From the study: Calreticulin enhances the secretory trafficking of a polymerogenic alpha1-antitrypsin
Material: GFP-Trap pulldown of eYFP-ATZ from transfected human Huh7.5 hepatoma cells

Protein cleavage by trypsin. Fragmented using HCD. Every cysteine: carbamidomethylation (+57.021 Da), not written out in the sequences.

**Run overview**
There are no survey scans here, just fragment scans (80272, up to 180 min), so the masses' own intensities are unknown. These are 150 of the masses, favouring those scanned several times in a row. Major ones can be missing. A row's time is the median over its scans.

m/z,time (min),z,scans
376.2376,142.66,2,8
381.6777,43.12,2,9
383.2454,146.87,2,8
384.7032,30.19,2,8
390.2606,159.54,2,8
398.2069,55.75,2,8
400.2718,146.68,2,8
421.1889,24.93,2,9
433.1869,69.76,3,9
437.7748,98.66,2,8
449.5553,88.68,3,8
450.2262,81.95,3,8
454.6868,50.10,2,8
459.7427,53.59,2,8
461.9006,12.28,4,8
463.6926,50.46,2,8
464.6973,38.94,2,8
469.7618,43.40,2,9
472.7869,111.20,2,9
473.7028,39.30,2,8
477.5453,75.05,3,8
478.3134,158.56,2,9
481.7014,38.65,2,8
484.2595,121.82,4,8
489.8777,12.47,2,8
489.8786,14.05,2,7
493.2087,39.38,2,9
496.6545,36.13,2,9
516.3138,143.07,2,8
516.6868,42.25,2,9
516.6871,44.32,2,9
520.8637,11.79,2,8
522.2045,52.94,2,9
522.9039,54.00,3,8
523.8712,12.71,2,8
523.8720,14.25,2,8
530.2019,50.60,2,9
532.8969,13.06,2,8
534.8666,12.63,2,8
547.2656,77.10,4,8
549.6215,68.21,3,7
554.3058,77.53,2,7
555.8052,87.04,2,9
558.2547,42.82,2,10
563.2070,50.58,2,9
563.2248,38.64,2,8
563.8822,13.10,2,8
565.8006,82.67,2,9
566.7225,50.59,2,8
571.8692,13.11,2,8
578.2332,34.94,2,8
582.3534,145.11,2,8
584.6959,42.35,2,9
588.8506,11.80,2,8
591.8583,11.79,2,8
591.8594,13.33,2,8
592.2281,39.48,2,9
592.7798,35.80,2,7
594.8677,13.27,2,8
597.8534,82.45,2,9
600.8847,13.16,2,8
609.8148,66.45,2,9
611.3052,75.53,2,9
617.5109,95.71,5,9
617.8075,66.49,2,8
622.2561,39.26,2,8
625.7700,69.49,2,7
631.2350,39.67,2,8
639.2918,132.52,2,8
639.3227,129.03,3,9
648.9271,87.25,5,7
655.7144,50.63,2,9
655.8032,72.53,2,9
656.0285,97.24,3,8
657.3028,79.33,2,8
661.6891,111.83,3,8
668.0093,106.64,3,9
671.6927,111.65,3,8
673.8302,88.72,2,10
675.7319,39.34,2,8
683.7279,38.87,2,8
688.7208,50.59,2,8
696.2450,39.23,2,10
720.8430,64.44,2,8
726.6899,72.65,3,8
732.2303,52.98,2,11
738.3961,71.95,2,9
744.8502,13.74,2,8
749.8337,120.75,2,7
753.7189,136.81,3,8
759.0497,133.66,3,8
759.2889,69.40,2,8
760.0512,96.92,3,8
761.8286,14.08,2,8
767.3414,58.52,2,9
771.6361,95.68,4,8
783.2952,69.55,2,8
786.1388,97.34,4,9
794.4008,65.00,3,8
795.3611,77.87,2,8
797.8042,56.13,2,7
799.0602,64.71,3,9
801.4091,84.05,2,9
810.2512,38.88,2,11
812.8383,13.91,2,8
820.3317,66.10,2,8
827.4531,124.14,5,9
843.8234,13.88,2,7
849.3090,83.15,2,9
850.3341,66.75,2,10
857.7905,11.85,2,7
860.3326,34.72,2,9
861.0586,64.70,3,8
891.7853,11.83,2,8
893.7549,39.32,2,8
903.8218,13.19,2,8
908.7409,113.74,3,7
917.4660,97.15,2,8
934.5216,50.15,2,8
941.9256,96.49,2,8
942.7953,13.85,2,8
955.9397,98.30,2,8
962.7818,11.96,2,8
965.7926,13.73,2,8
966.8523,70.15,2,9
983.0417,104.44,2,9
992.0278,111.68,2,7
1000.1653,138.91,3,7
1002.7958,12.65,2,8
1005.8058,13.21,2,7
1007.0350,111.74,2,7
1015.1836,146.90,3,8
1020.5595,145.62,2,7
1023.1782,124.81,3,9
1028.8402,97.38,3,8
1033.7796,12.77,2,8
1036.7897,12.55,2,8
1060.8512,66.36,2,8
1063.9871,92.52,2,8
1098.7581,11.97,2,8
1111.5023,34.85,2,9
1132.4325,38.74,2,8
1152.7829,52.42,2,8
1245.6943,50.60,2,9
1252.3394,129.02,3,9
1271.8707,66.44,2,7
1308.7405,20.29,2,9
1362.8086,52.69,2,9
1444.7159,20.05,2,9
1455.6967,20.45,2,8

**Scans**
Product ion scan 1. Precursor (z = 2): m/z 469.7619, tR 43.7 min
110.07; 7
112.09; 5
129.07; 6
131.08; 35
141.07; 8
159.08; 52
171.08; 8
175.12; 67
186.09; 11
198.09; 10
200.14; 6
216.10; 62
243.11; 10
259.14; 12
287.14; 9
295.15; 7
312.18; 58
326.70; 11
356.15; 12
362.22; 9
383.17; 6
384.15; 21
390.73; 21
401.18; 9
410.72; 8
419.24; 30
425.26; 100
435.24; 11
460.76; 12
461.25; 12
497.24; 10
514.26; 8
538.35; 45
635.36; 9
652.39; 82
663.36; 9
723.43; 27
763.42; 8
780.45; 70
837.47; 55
Likeliest peptide: REVEIHR (likely)
Protein: Transmembrane protein 79 (TMEM79, Q9BSE2), if the peptide is right
Marked peaks: 425.26: y3; 175.12: y1; 312.18: y2; 461.25: precursor-NH3++; 460.76: precursor-H2O++; 497.24: b4-NH3; 635.36: y5-H2O; 514.26: b4; 110.07: H immonium; 295.15: y2-NH3; 112.09: R-NH3 immonium

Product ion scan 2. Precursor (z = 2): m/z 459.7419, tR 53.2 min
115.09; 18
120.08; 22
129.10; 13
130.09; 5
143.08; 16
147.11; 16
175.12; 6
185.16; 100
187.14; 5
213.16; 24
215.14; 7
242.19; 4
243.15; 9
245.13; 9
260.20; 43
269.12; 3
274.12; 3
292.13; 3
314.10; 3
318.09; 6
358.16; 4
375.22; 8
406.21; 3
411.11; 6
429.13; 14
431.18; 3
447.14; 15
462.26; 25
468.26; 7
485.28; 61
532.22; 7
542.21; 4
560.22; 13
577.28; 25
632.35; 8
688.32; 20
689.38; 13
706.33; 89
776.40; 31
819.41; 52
Likeliest peptide: VLEDSDLK (confident)
Protein: Endoplasmic reticulum chaperone BiP (HSPA5, P11021)
Marked peaks: 185.16: a2; 706.33: y6; 819.41: y7; 260.20: y2; 577.28: y5; 462.26: y4; 213.16: b2; 688.32: y6-H2O; 147.11: y1; 447.14: int(EDSD); 129.10: y1-H2O; 375.22: y3; 318.09: int(DSD); 130.09: y1-NH3; 242.19: y2-H2O; 358.16: int(LED); 431.18: int(DSDL)

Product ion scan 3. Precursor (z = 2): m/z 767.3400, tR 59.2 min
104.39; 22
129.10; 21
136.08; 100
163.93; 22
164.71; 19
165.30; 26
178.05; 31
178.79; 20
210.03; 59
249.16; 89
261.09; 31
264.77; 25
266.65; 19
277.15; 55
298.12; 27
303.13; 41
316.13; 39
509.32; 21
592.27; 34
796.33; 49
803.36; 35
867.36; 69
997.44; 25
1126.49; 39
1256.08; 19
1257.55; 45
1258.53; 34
Likeliest peptide: YLMEEDEDAYKK (probable)
Protein: Large ribosomal subunit protein uL18 (RPL5, P46777)
Marked peaks: 136.08: Y immonium; 249.16: a2; 277.15: b2; 1257.55: y10; 1126.49: y9; 997.44: y8; 129.10: y1-H2O; 509.32: y4

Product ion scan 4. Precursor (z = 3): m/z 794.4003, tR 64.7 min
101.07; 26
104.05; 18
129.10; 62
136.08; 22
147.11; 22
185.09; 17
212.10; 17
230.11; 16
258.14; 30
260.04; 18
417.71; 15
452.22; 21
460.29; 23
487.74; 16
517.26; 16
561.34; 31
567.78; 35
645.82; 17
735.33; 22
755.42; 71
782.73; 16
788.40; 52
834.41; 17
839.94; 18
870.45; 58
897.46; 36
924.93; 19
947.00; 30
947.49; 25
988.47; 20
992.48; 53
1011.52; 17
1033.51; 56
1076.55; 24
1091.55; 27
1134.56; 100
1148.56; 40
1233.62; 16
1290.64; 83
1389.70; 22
Likeliest peptide: QTMQVDEHARPQTTLEQLQK (probable)
Protein: 3-ketoacyl-CoA thiolase, mitochondrial (ACAA2, P42765)
Marked peaks: 129.10: y1-H2O; 788.40: precursor-H2O+++; 897.46: y15++; 258.14: y2-NH3; 947.00: y16++; 101.07: a1; 1076.55: y18++; 147.11: y1; 988.47: b17-H2O++; 924.93: b16-NH3++; 839.94: y14++; 104.05: M immonium; 212.10: b2-H2O; 230.11: b2

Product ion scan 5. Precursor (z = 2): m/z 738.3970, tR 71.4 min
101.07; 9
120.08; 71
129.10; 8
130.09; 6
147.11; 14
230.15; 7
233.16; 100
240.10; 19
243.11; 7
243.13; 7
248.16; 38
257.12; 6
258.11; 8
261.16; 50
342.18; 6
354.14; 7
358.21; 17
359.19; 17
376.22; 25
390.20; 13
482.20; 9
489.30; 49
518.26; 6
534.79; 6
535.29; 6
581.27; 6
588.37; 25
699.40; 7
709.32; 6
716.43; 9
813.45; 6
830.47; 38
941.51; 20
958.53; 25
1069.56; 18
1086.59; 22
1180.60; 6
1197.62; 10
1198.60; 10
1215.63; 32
Likeliest peptide: FLEQQNQVLQTK (confident)
Protein: Keratin, type II cytoskeletal 1 (KRT1, P04264) (or a close relative), a common contaminant
Marked peaks: 233.16: a2; 120.08: F immonium; 261.16: b2; 489.30: y4; 248.16: y2; 830.47: y7; 1215.63: y10; 588.37: y5; 376.22: y3; 958.53: y8; 1086.59: y9; 941.51: y8-NH3; 240.10: int(EQ-H2O); 1069.56: y9-NH3; 358.21: y3-H2O; 359.19: y3-NH3; 147.11: y1; 390.20: b3; 1197.62: y10-H2O; 1198.60: y10-NH3; 716.43: y6; 101.07: Q immonium; 129.10: y1-H2O; 258.11: int(EQ); 243.11: int(QN); 699.40: y6-NH3; 243.13: int(LE); 230.15: y2-H2O; 518.26: b4; 813.45: y7-NH3; 535.29: y9-NH3++; 534.79: y9-H2O++; 257.12: int(QQ); 130.09: y1-NH3; 342.18: int(NQV)

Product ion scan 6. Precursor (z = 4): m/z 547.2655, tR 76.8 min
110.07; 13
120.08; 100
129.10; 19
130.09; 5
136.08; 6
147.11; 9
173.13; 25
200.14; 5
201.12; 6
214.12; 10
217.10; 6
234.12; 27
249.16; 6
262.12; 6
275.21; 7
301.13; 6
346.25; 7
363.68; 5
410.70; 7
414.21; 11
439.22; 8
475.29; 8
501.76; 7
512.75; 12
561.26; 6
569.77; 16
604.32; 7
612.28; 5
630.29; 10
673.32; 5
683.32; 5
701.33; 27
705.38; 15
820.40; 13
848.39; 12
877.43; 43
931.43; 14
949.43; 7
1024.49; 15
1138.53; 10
Likeliest peptide: LYHSEAFTVNFGDTEEAKK (confident)
Protein: Alpha-1-antitrypsin (SERPINA1, P01009)
Marked peaks: 120.08: F immonium; 877.43: y8; 234.12: int(NF-CO); 701.33: b6; 173.13: int(TV-CO); 129.10: y1-H2O; 569.77: y10++; 705.38: y6; 1024.49: y9; 931.43: b8-H2O; 820.40: y7; 110.07: H immonium; 848.39: b7; 512.75: y9++; 414.21: b3; 1138.53: y10; 214.12: int(VN); 630.29: b5; 147.11: y1; 475.29: y4; 439.22: y8++; 346.25: y3; 949.43: b8; 410.70: y7++; 275.21: y2; 604.32: y5; 262.12: int(NF); 136.08: Y immonium; 249.16: a2; 561.26: y10-NH3++; 201.12: int(TV); 301.13: int(YH); 612.28: b5-H2O; 130.09: y1-NH3; 683.32: b6-H2O; 200.14: int(AK)

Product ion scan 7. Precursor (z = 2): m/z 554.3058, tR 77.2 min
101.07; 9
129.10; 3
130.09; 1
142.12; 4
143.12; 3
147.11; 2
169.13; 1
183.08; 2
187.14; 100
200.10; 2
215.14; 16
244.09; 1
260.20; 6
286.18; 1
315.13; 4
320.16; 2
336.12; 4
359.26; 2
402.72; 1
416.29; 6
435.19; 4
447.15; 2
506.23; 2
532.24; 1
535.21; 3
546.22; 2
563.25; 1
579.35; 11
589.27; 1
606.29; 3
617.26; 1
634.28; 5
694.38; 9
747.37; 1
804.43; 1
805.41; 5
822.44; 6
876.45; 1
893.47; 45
Likeliest peptide: TIAQDYGVLK (confident)
Protein: Peroxiredoxin-1 (PRDX1, Q06830)
Marked peaks: 187.14: a2; 893.47: y8; 215.14: b2; 579.35: y5; 694.38: y6; 101.07: Q immonium; 260.20: y2; 416.29: y4; 822.44: y7; 805.41: y7-NH3; 435.19: int(DYGV); 315.13: int(AQD); 336.12: int(DYG); 129.10: y1-H2O; 200.10: int(AQ); 147.11: y1; 320.16: int(YGV); 359.26: y3; 876.45: y8-NH3; 130.09: y1-NH3; 804.43: y7-H2O; 244.09: int(QD); 286.18: b3; 402.72: y7-H2O++

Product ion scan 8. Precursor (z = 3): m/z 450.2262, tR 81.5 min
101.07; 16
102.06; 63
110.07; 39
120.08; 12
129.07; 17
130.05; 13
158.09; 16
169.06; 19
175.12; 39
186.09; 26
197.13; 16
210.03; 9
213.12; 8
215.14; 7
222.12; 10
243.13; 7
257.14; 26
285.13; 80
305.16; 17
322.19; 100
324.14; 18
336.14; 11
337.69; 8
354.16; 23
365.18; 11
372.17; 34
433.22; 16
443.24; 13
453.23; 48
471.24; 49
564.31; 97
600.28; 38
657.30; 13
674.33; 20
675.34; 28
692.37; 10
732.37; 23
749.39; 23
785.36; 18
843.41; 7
Likeliest peptide: HFSVEGQLEFR (confident)
Protein: Heat shock protein HSP 90-beta (HSP90AB1, P08238) (or a close relative)
Marked peaks: 322.19: y2; 564.31: y4; 285.13: b2; 102.06: E immonium; 471.24: b4; 453.23: b4-H2O; 110.07: H immonium; 175.12: y1; 600.28: b5; 372.17: b3; 675.34: y5-NH3; 186.09: int(GQ); 257.14: a2; 749.39: y6; 732.37: y6-NH3; 354.16: b3-H2O; 785.36: b7; 305.16: y2-NH3; 433.22: y3-H2O; 158.09: y1-NH3; 101.07: Q immonium; 657.30: b6; 443.24: a4; 120.08: F immonium; 692.37: y5; 337.69: y5-H2O++; 215.14: int(LE-CO); 243.13: int(LE)

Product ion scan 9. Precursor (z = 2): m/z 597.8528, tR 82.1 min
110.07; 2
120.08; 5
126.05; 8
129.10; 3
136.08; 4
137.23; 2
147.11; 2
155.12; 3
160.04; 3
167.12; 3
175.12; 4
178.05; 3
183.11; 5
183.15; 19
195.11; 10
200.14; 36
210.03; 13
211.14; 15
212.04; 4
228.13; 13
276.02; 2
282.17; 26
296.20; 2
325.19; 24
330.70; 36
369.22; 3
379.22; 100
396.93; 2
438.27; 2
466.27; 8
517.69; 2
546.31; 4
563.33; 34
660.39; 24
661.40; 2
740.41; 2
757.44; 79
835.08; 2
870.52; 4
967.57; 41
Likeliest peptide: NLPLPPPPPPR (confident)
Protein: Heterogeneous nuclear ribonucleoprotein K (HNRNPK, P61978)
Marked peaks: 379.22: y7++; 757.44: y7; 967.57: y9; 330.70: y6++; 200.14: a2; 563.33: y5; 282.17: y5++; 660.39: y6; 325.19: b3; 183.15: int(LP-CO); 211.14: int(LP); 228.13: b2; 195.11: int(PP); 466.27: y4; 870.52: y8; 546.31: y5-NH3; 175.12: y1; 369.22: y3; 167.12: int(PP-CO); 740.41: y7-NH3; 438.27: b4

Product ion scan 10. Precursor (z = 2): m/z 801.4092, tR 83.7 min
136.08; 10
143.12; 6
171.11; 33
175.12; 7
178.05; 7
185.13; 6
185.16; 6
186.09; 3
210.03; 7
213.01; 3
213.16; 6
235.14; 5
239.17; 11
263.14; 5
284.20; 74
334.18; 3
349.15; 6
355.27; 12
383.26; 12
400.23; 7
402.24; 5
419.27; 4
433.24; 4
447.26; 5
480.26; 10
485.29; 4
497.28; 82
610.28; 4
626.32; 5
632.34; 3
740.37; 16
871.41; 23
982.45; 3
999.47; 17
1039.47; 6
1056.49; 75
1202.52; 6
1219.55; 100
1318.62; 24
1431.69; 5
Likeliest peptide: VALVYGQMNEPPGAR (confident)
Protein: ATP synthase F(1) complex subunit beta, mitochondrial (ATP5F1B, P06576)
Marked peaks: 1219.55: y11; 497.28: y5; 1056.49: y10; 284.20: b3; 171.11: b2; 1318.62: y12; 871.41: y8; 999.47: y9; 740.37: y7; 355.27: a4; 383.26: b4; 480.26: y5-NH3; 136.08: Y immonium; 400.23: y4; 175.12: y1; 185.16: int(LV-CO); 1202.52: y11-NH3; 213.16: int(LV); 349.15: int(YGQ); 143.12: a2; 185.13: int(AL); 1039.47: y10-NH3; 235.14: int(VY-CO); 447.26: int(ALVY); 263.14: int(VY); 626.32: y6; 1431.69: y13; 433.24: int(LVYG); 610.28: y11++; 982.45: y9-NH3; 186.09: int(GQ)

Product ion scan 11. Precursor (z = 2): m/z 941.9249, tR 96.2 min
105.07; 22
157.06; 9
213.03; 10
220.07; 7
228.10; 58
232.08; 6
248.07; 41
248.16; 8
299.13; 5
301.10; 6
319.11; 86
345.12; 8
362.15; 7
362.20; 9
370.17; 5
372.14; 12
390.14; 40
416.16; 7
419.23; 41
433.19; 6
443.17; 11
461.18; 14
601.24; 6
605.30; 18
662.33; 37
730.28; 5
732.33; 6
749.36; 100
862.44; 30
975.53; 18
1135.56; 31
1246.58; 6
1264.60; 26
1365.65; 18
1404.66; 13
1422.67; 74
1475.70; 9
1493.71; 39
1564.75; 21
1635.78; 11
Likeliest peptide: SCAAAGTECLISGWGNTK (confident)
Protein: Trypsin (P00761, Sus scrofa), a common contaminant
Marked peaks: 749.36: y7; 319.11: b3; 1422.67: y13; 419.23: y4; 248.07: b2; 390.14: b4; 1493.71: y14; 662.33: y6; 1135.56: y10; 862.44: y8; 1264.60: y11; 1564.75: y15; 1365.65: y12; 975.53: y9; 605.30: y5; 461.18: b5; 1404.66: y13-H2O; 372.14: b4-H2O; 443.17: b5-H2O; 1635.78: y16; 362.20: y3; 1475.70: y14-H2O; 248.16: y2; 220.07: a2; 362.15: a4; 232.08: int(CA); 732.33: y7-NH3; 433.19: a5; 601.24: b7-H2O; 301.10: b3-H2O; 730.28: b8-H2O

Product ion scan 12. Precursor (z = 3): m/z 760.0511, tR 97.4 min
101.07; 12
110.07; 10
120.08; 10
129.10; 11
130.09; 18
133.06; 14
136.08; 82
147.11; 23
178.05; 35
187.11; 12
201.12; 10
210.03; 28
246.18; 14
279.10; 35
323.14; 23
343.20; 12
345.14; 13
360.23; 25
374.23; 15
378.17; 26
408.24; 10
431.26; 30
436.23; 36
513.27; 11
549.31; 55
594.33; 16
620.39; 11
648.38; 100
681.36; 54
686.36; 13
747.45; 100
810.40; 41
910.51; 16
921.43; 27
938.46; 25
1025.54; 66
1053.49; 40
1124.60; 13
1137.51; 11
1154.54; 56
Likeliest peptide: GAHGIIVVYDVTDQESYANVK (confident)
Protein: Ras-related protein Rab-1B (RAB1B, Q9H0U4)
Marked peaks: 747.45: b8; 648.38: b7; 136.08: Y immonium; 1025.54: b10; 1154.54: y10; 549.31: b6; 681.36: y6; 810.40: y7; 1053.49: y9; 436.23: b5; 279.10: int(YD); 431.26: y4; 921.43: y8-NH3; 378.17: int(VYD); 360.23: y3; 938.46: y8; 323.14: b4; 147.11: y1; 130.09: y1-NH3; 910.51: b9; 594.33: y5; 374.23: b8++; 246.18: y2; 1124.60: b11; 345.14: int(TDQ); 343.20: y3-NH3; 101.07: a2; 1137.51: y10-NH3; 129.10: y1-H2O; 513.27: b10++; 620.39: a7; 110.07: H immonium; 201.12: int(VT); 408.24: a5

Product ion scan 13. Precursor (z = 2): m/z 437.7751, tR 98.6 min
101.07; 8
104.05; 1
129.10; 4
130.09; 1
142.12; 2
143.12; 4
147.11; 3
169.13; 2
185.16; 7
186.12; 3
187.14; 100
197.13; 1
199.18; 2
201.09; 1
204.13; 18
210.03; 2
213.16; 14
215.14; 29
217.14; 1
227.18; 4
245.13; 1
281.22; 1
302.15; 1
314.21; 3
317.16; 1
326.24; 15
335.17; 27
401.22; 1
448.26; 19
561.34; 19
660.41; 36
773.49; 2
Likeliest peptide: TLVLLMGK (confident)
Protein: Profilin-1 (PFN1, P07737)
Marked peaks: 187.14: a2; 660.41: y6; 215.14: b2; 335.17: y3; 561.34: y5; 448.26: y4; 204.13: y2; 326.24: int(LVL); 213.16: int(LV); 185.16: int(LV-CO); 129.10: y1-H2O; 227.18: int(LL); 147.11: y1; 186.12: y2-H2O; 314.21: b3; 773.49: y7; 199.18: int(LL-CO); 217.14: int(LM-CO); 197.13: b2-H2O; 104.05: M immonium; 317.16: y3-H2O; 130.09: y1-NH3; 245.13: int(LM); 302.15: int(LMG)

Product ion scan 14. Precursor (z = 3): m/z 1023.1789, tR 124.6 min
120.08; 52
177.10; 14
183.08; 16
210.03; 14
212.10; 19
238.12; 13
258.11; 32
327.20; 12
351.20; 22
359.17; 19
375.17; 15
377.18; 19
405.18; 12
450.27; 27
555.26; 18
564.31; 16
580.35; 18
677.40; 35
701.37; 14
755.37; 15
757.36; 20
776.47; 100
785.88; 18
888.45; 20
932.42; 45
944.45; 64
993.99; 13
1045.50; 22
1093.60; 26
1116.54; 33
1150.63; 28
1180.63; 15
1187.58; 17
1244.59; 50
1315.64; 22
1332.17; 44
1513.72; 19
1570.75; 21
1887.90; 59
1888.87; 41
Likeliest peptide: EAGFPPGVVNIVPGYGPTAGAAISSHMDIDK (probable)
Protein: Aldehyde dehydrogenase 1A1 (ALDH1A1, P00352)
Marked peaks: 944.45: y19++; 1887.90: y19; 120.08: F immonium; 1244.59: y12; 932.42: y8; 1332.17: y27++; 1116.54: y10; 258.11: b3; 450.27: int(PPGVV); 351.20: int(PPGV); 1045.50: y9; 1315.64: y13; 1570.75: y16; 757.36: y15++; 1513.72: y15; 377.18: a4; 580.35: int(PGVVNI); 785.88: y16++; 1187.58: y11; 564.31: int(PPGVVN); 183.08: b2-H2O; 375.17: int(PGYG); 1180.63: b12; 755.37: b8; 993.99: y20++; 327.20: int(VNI); 405.18: b4

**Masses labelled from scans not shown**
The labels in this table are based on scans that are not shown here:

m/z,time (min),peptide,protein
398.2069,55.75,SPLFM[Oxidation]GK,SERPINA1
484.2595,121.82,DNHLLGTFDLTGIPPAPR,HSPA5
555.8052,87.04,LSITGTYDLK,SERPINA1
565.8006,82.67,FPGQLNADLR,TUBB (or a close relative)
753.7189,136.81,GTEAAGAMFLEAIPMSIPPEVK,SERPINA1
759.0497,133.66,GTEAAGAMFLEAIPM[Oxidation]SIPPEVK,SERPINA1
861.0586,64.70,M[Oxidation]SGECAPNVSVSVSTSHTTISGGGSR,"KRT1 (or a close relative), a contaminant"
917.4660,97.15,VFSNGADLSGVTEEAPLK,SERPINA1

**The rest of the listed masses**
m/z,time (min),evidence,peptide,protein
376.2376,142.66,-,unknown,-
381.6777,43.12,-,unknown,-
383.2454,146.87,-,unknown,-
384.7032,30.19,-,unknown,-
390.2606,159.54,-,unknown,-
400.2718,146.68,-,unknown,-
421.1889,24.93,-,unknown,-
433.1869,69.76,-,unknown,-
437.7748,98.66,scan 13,TLVLLMGK,PFN1
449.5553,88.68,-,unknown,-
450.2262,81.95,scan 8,HFSVEGQLEFR,HSP90AB1 (or a close relative)
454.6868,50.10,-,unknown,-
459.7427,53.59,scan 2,VLEDSDLK,HSPA5
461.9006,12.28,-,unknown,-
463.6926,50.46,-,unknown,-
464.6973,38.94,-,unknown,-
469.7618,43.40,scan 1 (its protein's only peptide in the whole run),REVEIHR (uncertain),"TMEM79, if the peptide is right (rests on one peptide)"
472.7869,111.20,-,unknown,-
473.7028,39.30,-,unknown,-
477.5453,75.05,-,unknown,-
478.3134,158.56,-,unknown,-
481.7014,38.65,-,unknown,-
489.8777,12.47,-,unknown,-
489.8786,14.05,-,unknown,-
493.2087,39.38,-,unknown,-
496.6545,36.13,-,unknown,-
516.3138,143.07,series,"probably an ethoxylated polymer, in a series with steps of C2H4O",-
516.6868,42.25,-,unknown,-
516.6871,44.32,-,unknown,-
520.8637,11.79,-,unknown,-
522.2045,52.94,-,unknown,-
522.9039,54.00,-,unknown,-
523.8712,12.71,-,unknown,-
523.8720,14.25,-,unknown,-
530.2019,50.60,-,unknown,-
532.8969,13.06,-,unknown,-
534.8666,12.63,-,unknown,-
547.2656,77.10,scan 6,LYHSEAFTVNFGDTEEAKK,SERPINA1
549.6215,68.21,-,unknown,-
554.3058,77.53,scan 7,TIAQDYGVLK,PRDX1
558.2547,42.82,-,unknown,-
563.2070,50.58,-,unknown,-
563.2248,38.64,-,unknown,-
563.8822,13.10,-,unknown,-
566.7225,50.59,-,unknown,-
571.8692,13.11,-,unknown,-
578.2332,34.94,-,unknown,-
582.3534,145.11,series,"probably an ethoxylated polymer, in a series with steps of C2H4O",-
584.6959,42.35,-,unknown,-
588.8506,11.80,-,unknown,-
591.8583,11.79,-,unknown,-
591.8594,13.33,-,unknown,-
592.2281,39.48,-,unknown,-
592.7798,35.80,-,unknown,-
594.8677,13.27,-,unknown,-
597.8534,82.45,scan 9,NLPLPPPPPPR,HNRNPK
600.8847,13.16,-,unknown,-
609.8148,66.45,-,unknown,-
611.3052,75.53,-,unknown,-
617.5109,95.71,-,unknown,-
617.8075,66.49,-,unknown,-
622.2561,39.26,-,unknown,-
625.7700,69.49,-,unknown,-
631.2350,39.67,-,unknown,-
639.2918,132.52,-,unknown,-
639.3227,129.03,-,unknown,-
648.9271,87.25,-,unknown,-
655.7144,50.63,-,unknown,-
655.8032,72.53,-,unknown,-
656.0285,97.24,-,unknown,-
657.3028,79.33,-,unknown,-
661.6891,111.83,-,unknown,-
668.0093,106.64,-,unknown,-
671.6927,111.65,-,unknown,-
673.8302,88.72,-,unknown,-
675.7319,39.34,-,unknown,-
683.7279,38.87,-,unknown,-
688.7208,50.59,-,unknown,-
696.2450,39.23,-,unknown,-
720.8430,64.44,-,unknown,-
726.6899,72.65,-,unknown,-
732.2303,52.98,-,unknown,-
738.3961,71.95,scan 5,FLEQQNQVLQTK,"KRT1 (or a close relative), a contaminant"
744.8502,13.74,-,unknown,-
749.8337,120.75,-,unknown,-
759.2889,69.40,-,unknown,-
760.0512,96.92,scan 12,GAHGIIVVYDVTDQESYANVK,RAB1B
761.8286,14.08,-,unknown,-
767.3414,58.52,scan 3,YLMEEDEDAYKK,RPL5
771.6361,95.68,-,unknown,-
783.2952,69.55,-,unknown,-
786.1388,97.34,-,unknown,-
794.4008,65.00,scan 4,QTMQVDEHARPQTTLEQLQK,ACAA2
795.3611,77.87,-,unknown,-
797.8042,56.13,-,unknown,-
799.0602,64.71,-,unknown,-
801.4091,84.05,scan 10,VALVYGQMNEPPGAR,ATP5F1B
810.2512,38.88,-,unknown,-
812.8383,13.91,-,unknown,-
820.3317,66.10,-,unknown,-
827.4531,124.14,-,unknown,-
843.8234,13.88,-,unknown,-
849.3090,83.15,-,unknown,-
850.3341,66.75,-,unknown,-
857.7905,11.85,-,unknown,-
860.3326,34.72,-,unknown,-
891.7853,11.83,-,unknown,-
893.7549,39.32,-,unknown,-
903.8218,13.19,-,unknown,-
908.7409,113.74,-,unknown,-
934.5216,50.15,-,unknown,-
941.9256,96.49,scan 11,SCAAAGTECLISGWGNTK,"Trypsin (P00761) of Sus scrofa, a contaminant"
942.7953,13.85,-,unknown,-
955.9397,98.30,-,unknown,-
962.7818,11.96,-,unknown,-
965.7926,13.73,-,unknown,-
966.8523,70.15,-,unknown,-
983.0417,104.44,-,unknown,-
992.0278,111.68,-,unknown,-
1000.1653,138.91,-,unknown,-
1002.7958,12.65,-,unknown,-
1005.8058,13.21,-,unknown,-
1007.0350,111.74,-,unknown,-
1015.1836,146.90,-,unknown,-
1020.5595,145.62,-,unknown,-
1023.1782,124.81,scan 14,EAGFPPGVVNIVPGYGPTAGAAISSHMDIDK,ALDH1A1
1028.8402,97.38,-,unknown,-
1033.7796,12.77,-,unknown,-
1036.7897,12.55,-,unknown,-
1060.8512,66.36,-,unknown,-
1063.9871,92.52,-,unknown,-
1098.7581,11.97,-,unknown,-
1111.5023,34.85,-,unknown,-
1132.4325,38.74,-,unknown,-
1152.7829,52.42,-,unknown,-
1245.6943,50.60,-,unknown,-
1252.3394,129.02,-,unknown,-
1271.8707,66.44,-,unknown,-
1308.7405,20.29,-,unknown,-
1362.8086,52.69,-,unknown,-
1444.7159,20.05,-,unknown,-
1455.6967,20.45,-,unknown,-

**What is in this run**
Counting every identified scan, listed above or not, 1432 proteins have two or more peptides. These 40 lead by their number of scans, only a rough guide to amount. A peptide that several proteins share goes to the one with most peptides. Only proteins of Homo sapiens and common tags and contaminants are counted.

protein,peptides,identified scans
"Alpha-1-antitrypsin (SERPINA1, P01009)",81,451
"Endoplasmic reticulum chaperone BiP (HSPA5, P11021)",60,341
"Keratin, type II cytoskeletal 1 (KRT1, P04264), a common contaminant",70,270
"Fatty acid synthase (FASN, P49327)",112,264
"Albumin (ALB, P02769, Bos taurus), a common contaminant",76,259
"Trypsin (P00761, Sus scrofa), a common contaminant",39,250
"Keratin, type I cytoskeletal 9 (KRT9, P35527), a common contaminant",49,227
"Keratin, type I cytoskeletal 10 (KRT10, P13645), a common contaminant",55,208
"Heat shock protein HSP 90-beta (HSP90AB1, P08238)",53,181
"Elongation factor 1-alpha 1 (EEF1A1, P68104) (or a close relative)",40,166
"Tubulin beta chain (TUBB, P07437)",33,160
"Pyruvate kinase PKM (PKM, P14618)",44,144
"Tubulin alpha-1B chain (TUBA1B, P68363) (or a close relative)",33,138
"Keratin, type II cytoskeletal 2 epidermal (KRT2, P35908), a common contaminant",46,137
"Cytoplasmic dynein 1 heavy chain 1 (DYNC1H1, Q14204)",100,135
"60 kDa heat shock protein, mitochondrial (HSPD1, P10809)",40,131
"Heat shock cognate 71 kDa protein (HSPA8, P11142)",44,125
"Elongation factor 2 (EEF2, P13639)",49,118
"Actin, cytoplasmic 2 (ACTG1, P63261)",27,111
"Glyceraldehyde-3-phosphate dehydrogenase (GAPDH, P04406)",26,108
"Green fluorescent protein (GFP, P42212, Aequorea victoria)",21,108
"X-ray repair cross-complementing protein 6 (XRCC6, P12956)",42,102
"Endoplasmin (HSP90B1, P14625)",38,96
"Pyruvate carboxylase, mitochondrial (PC, P11498)",45,93
"Aldehyde dehydrogenase 1A1 (ALDH1A1, P00352)",30,86
"Glutathione S-transferase P (GSTP1, P09211)",18,85
"Isocitrate dehydrogenase [NADP] cytoplasmic (IDH1, O75874)",26,84
"Glutamate dehydrogenase 1, mitochondrial (GLUD1, P00367)",33,82
"Transitional endoplasmic reticulum ATPase (VCP, P55072)",40,80
"Clathrin heavy chain 1 (CLTC, Q00610)",45,76
"Talin-1 (TLN1, Q9Y490)",50,73
"Sarcoplasmic/endoplasmic reticulum calcium ATPase 2 (ATP2A2, P16615)",38,72
"Heat shock protein HSP 90-alpha (HSP90AA1, P07900)",30,72
"Profilin-1 (PFN1, P07737)",11,72
"ATP-citrate synthase (ACLY, P53396)",37,69
"Filamin-A (FLNA, P21333)",51,68
"T-complex protein 1 subunit alpha (TCP1, P17987)",34,68
"T-complex protein 1 subunit theta (CCT8, P50990)",34,67
"ATP synthase F(1) complex subunit beta, mitochondrial (ATP5F1B, P06576)",25,67
"X-ray repair cross-complementing protein 5 (XRCC5, P13010)",35,66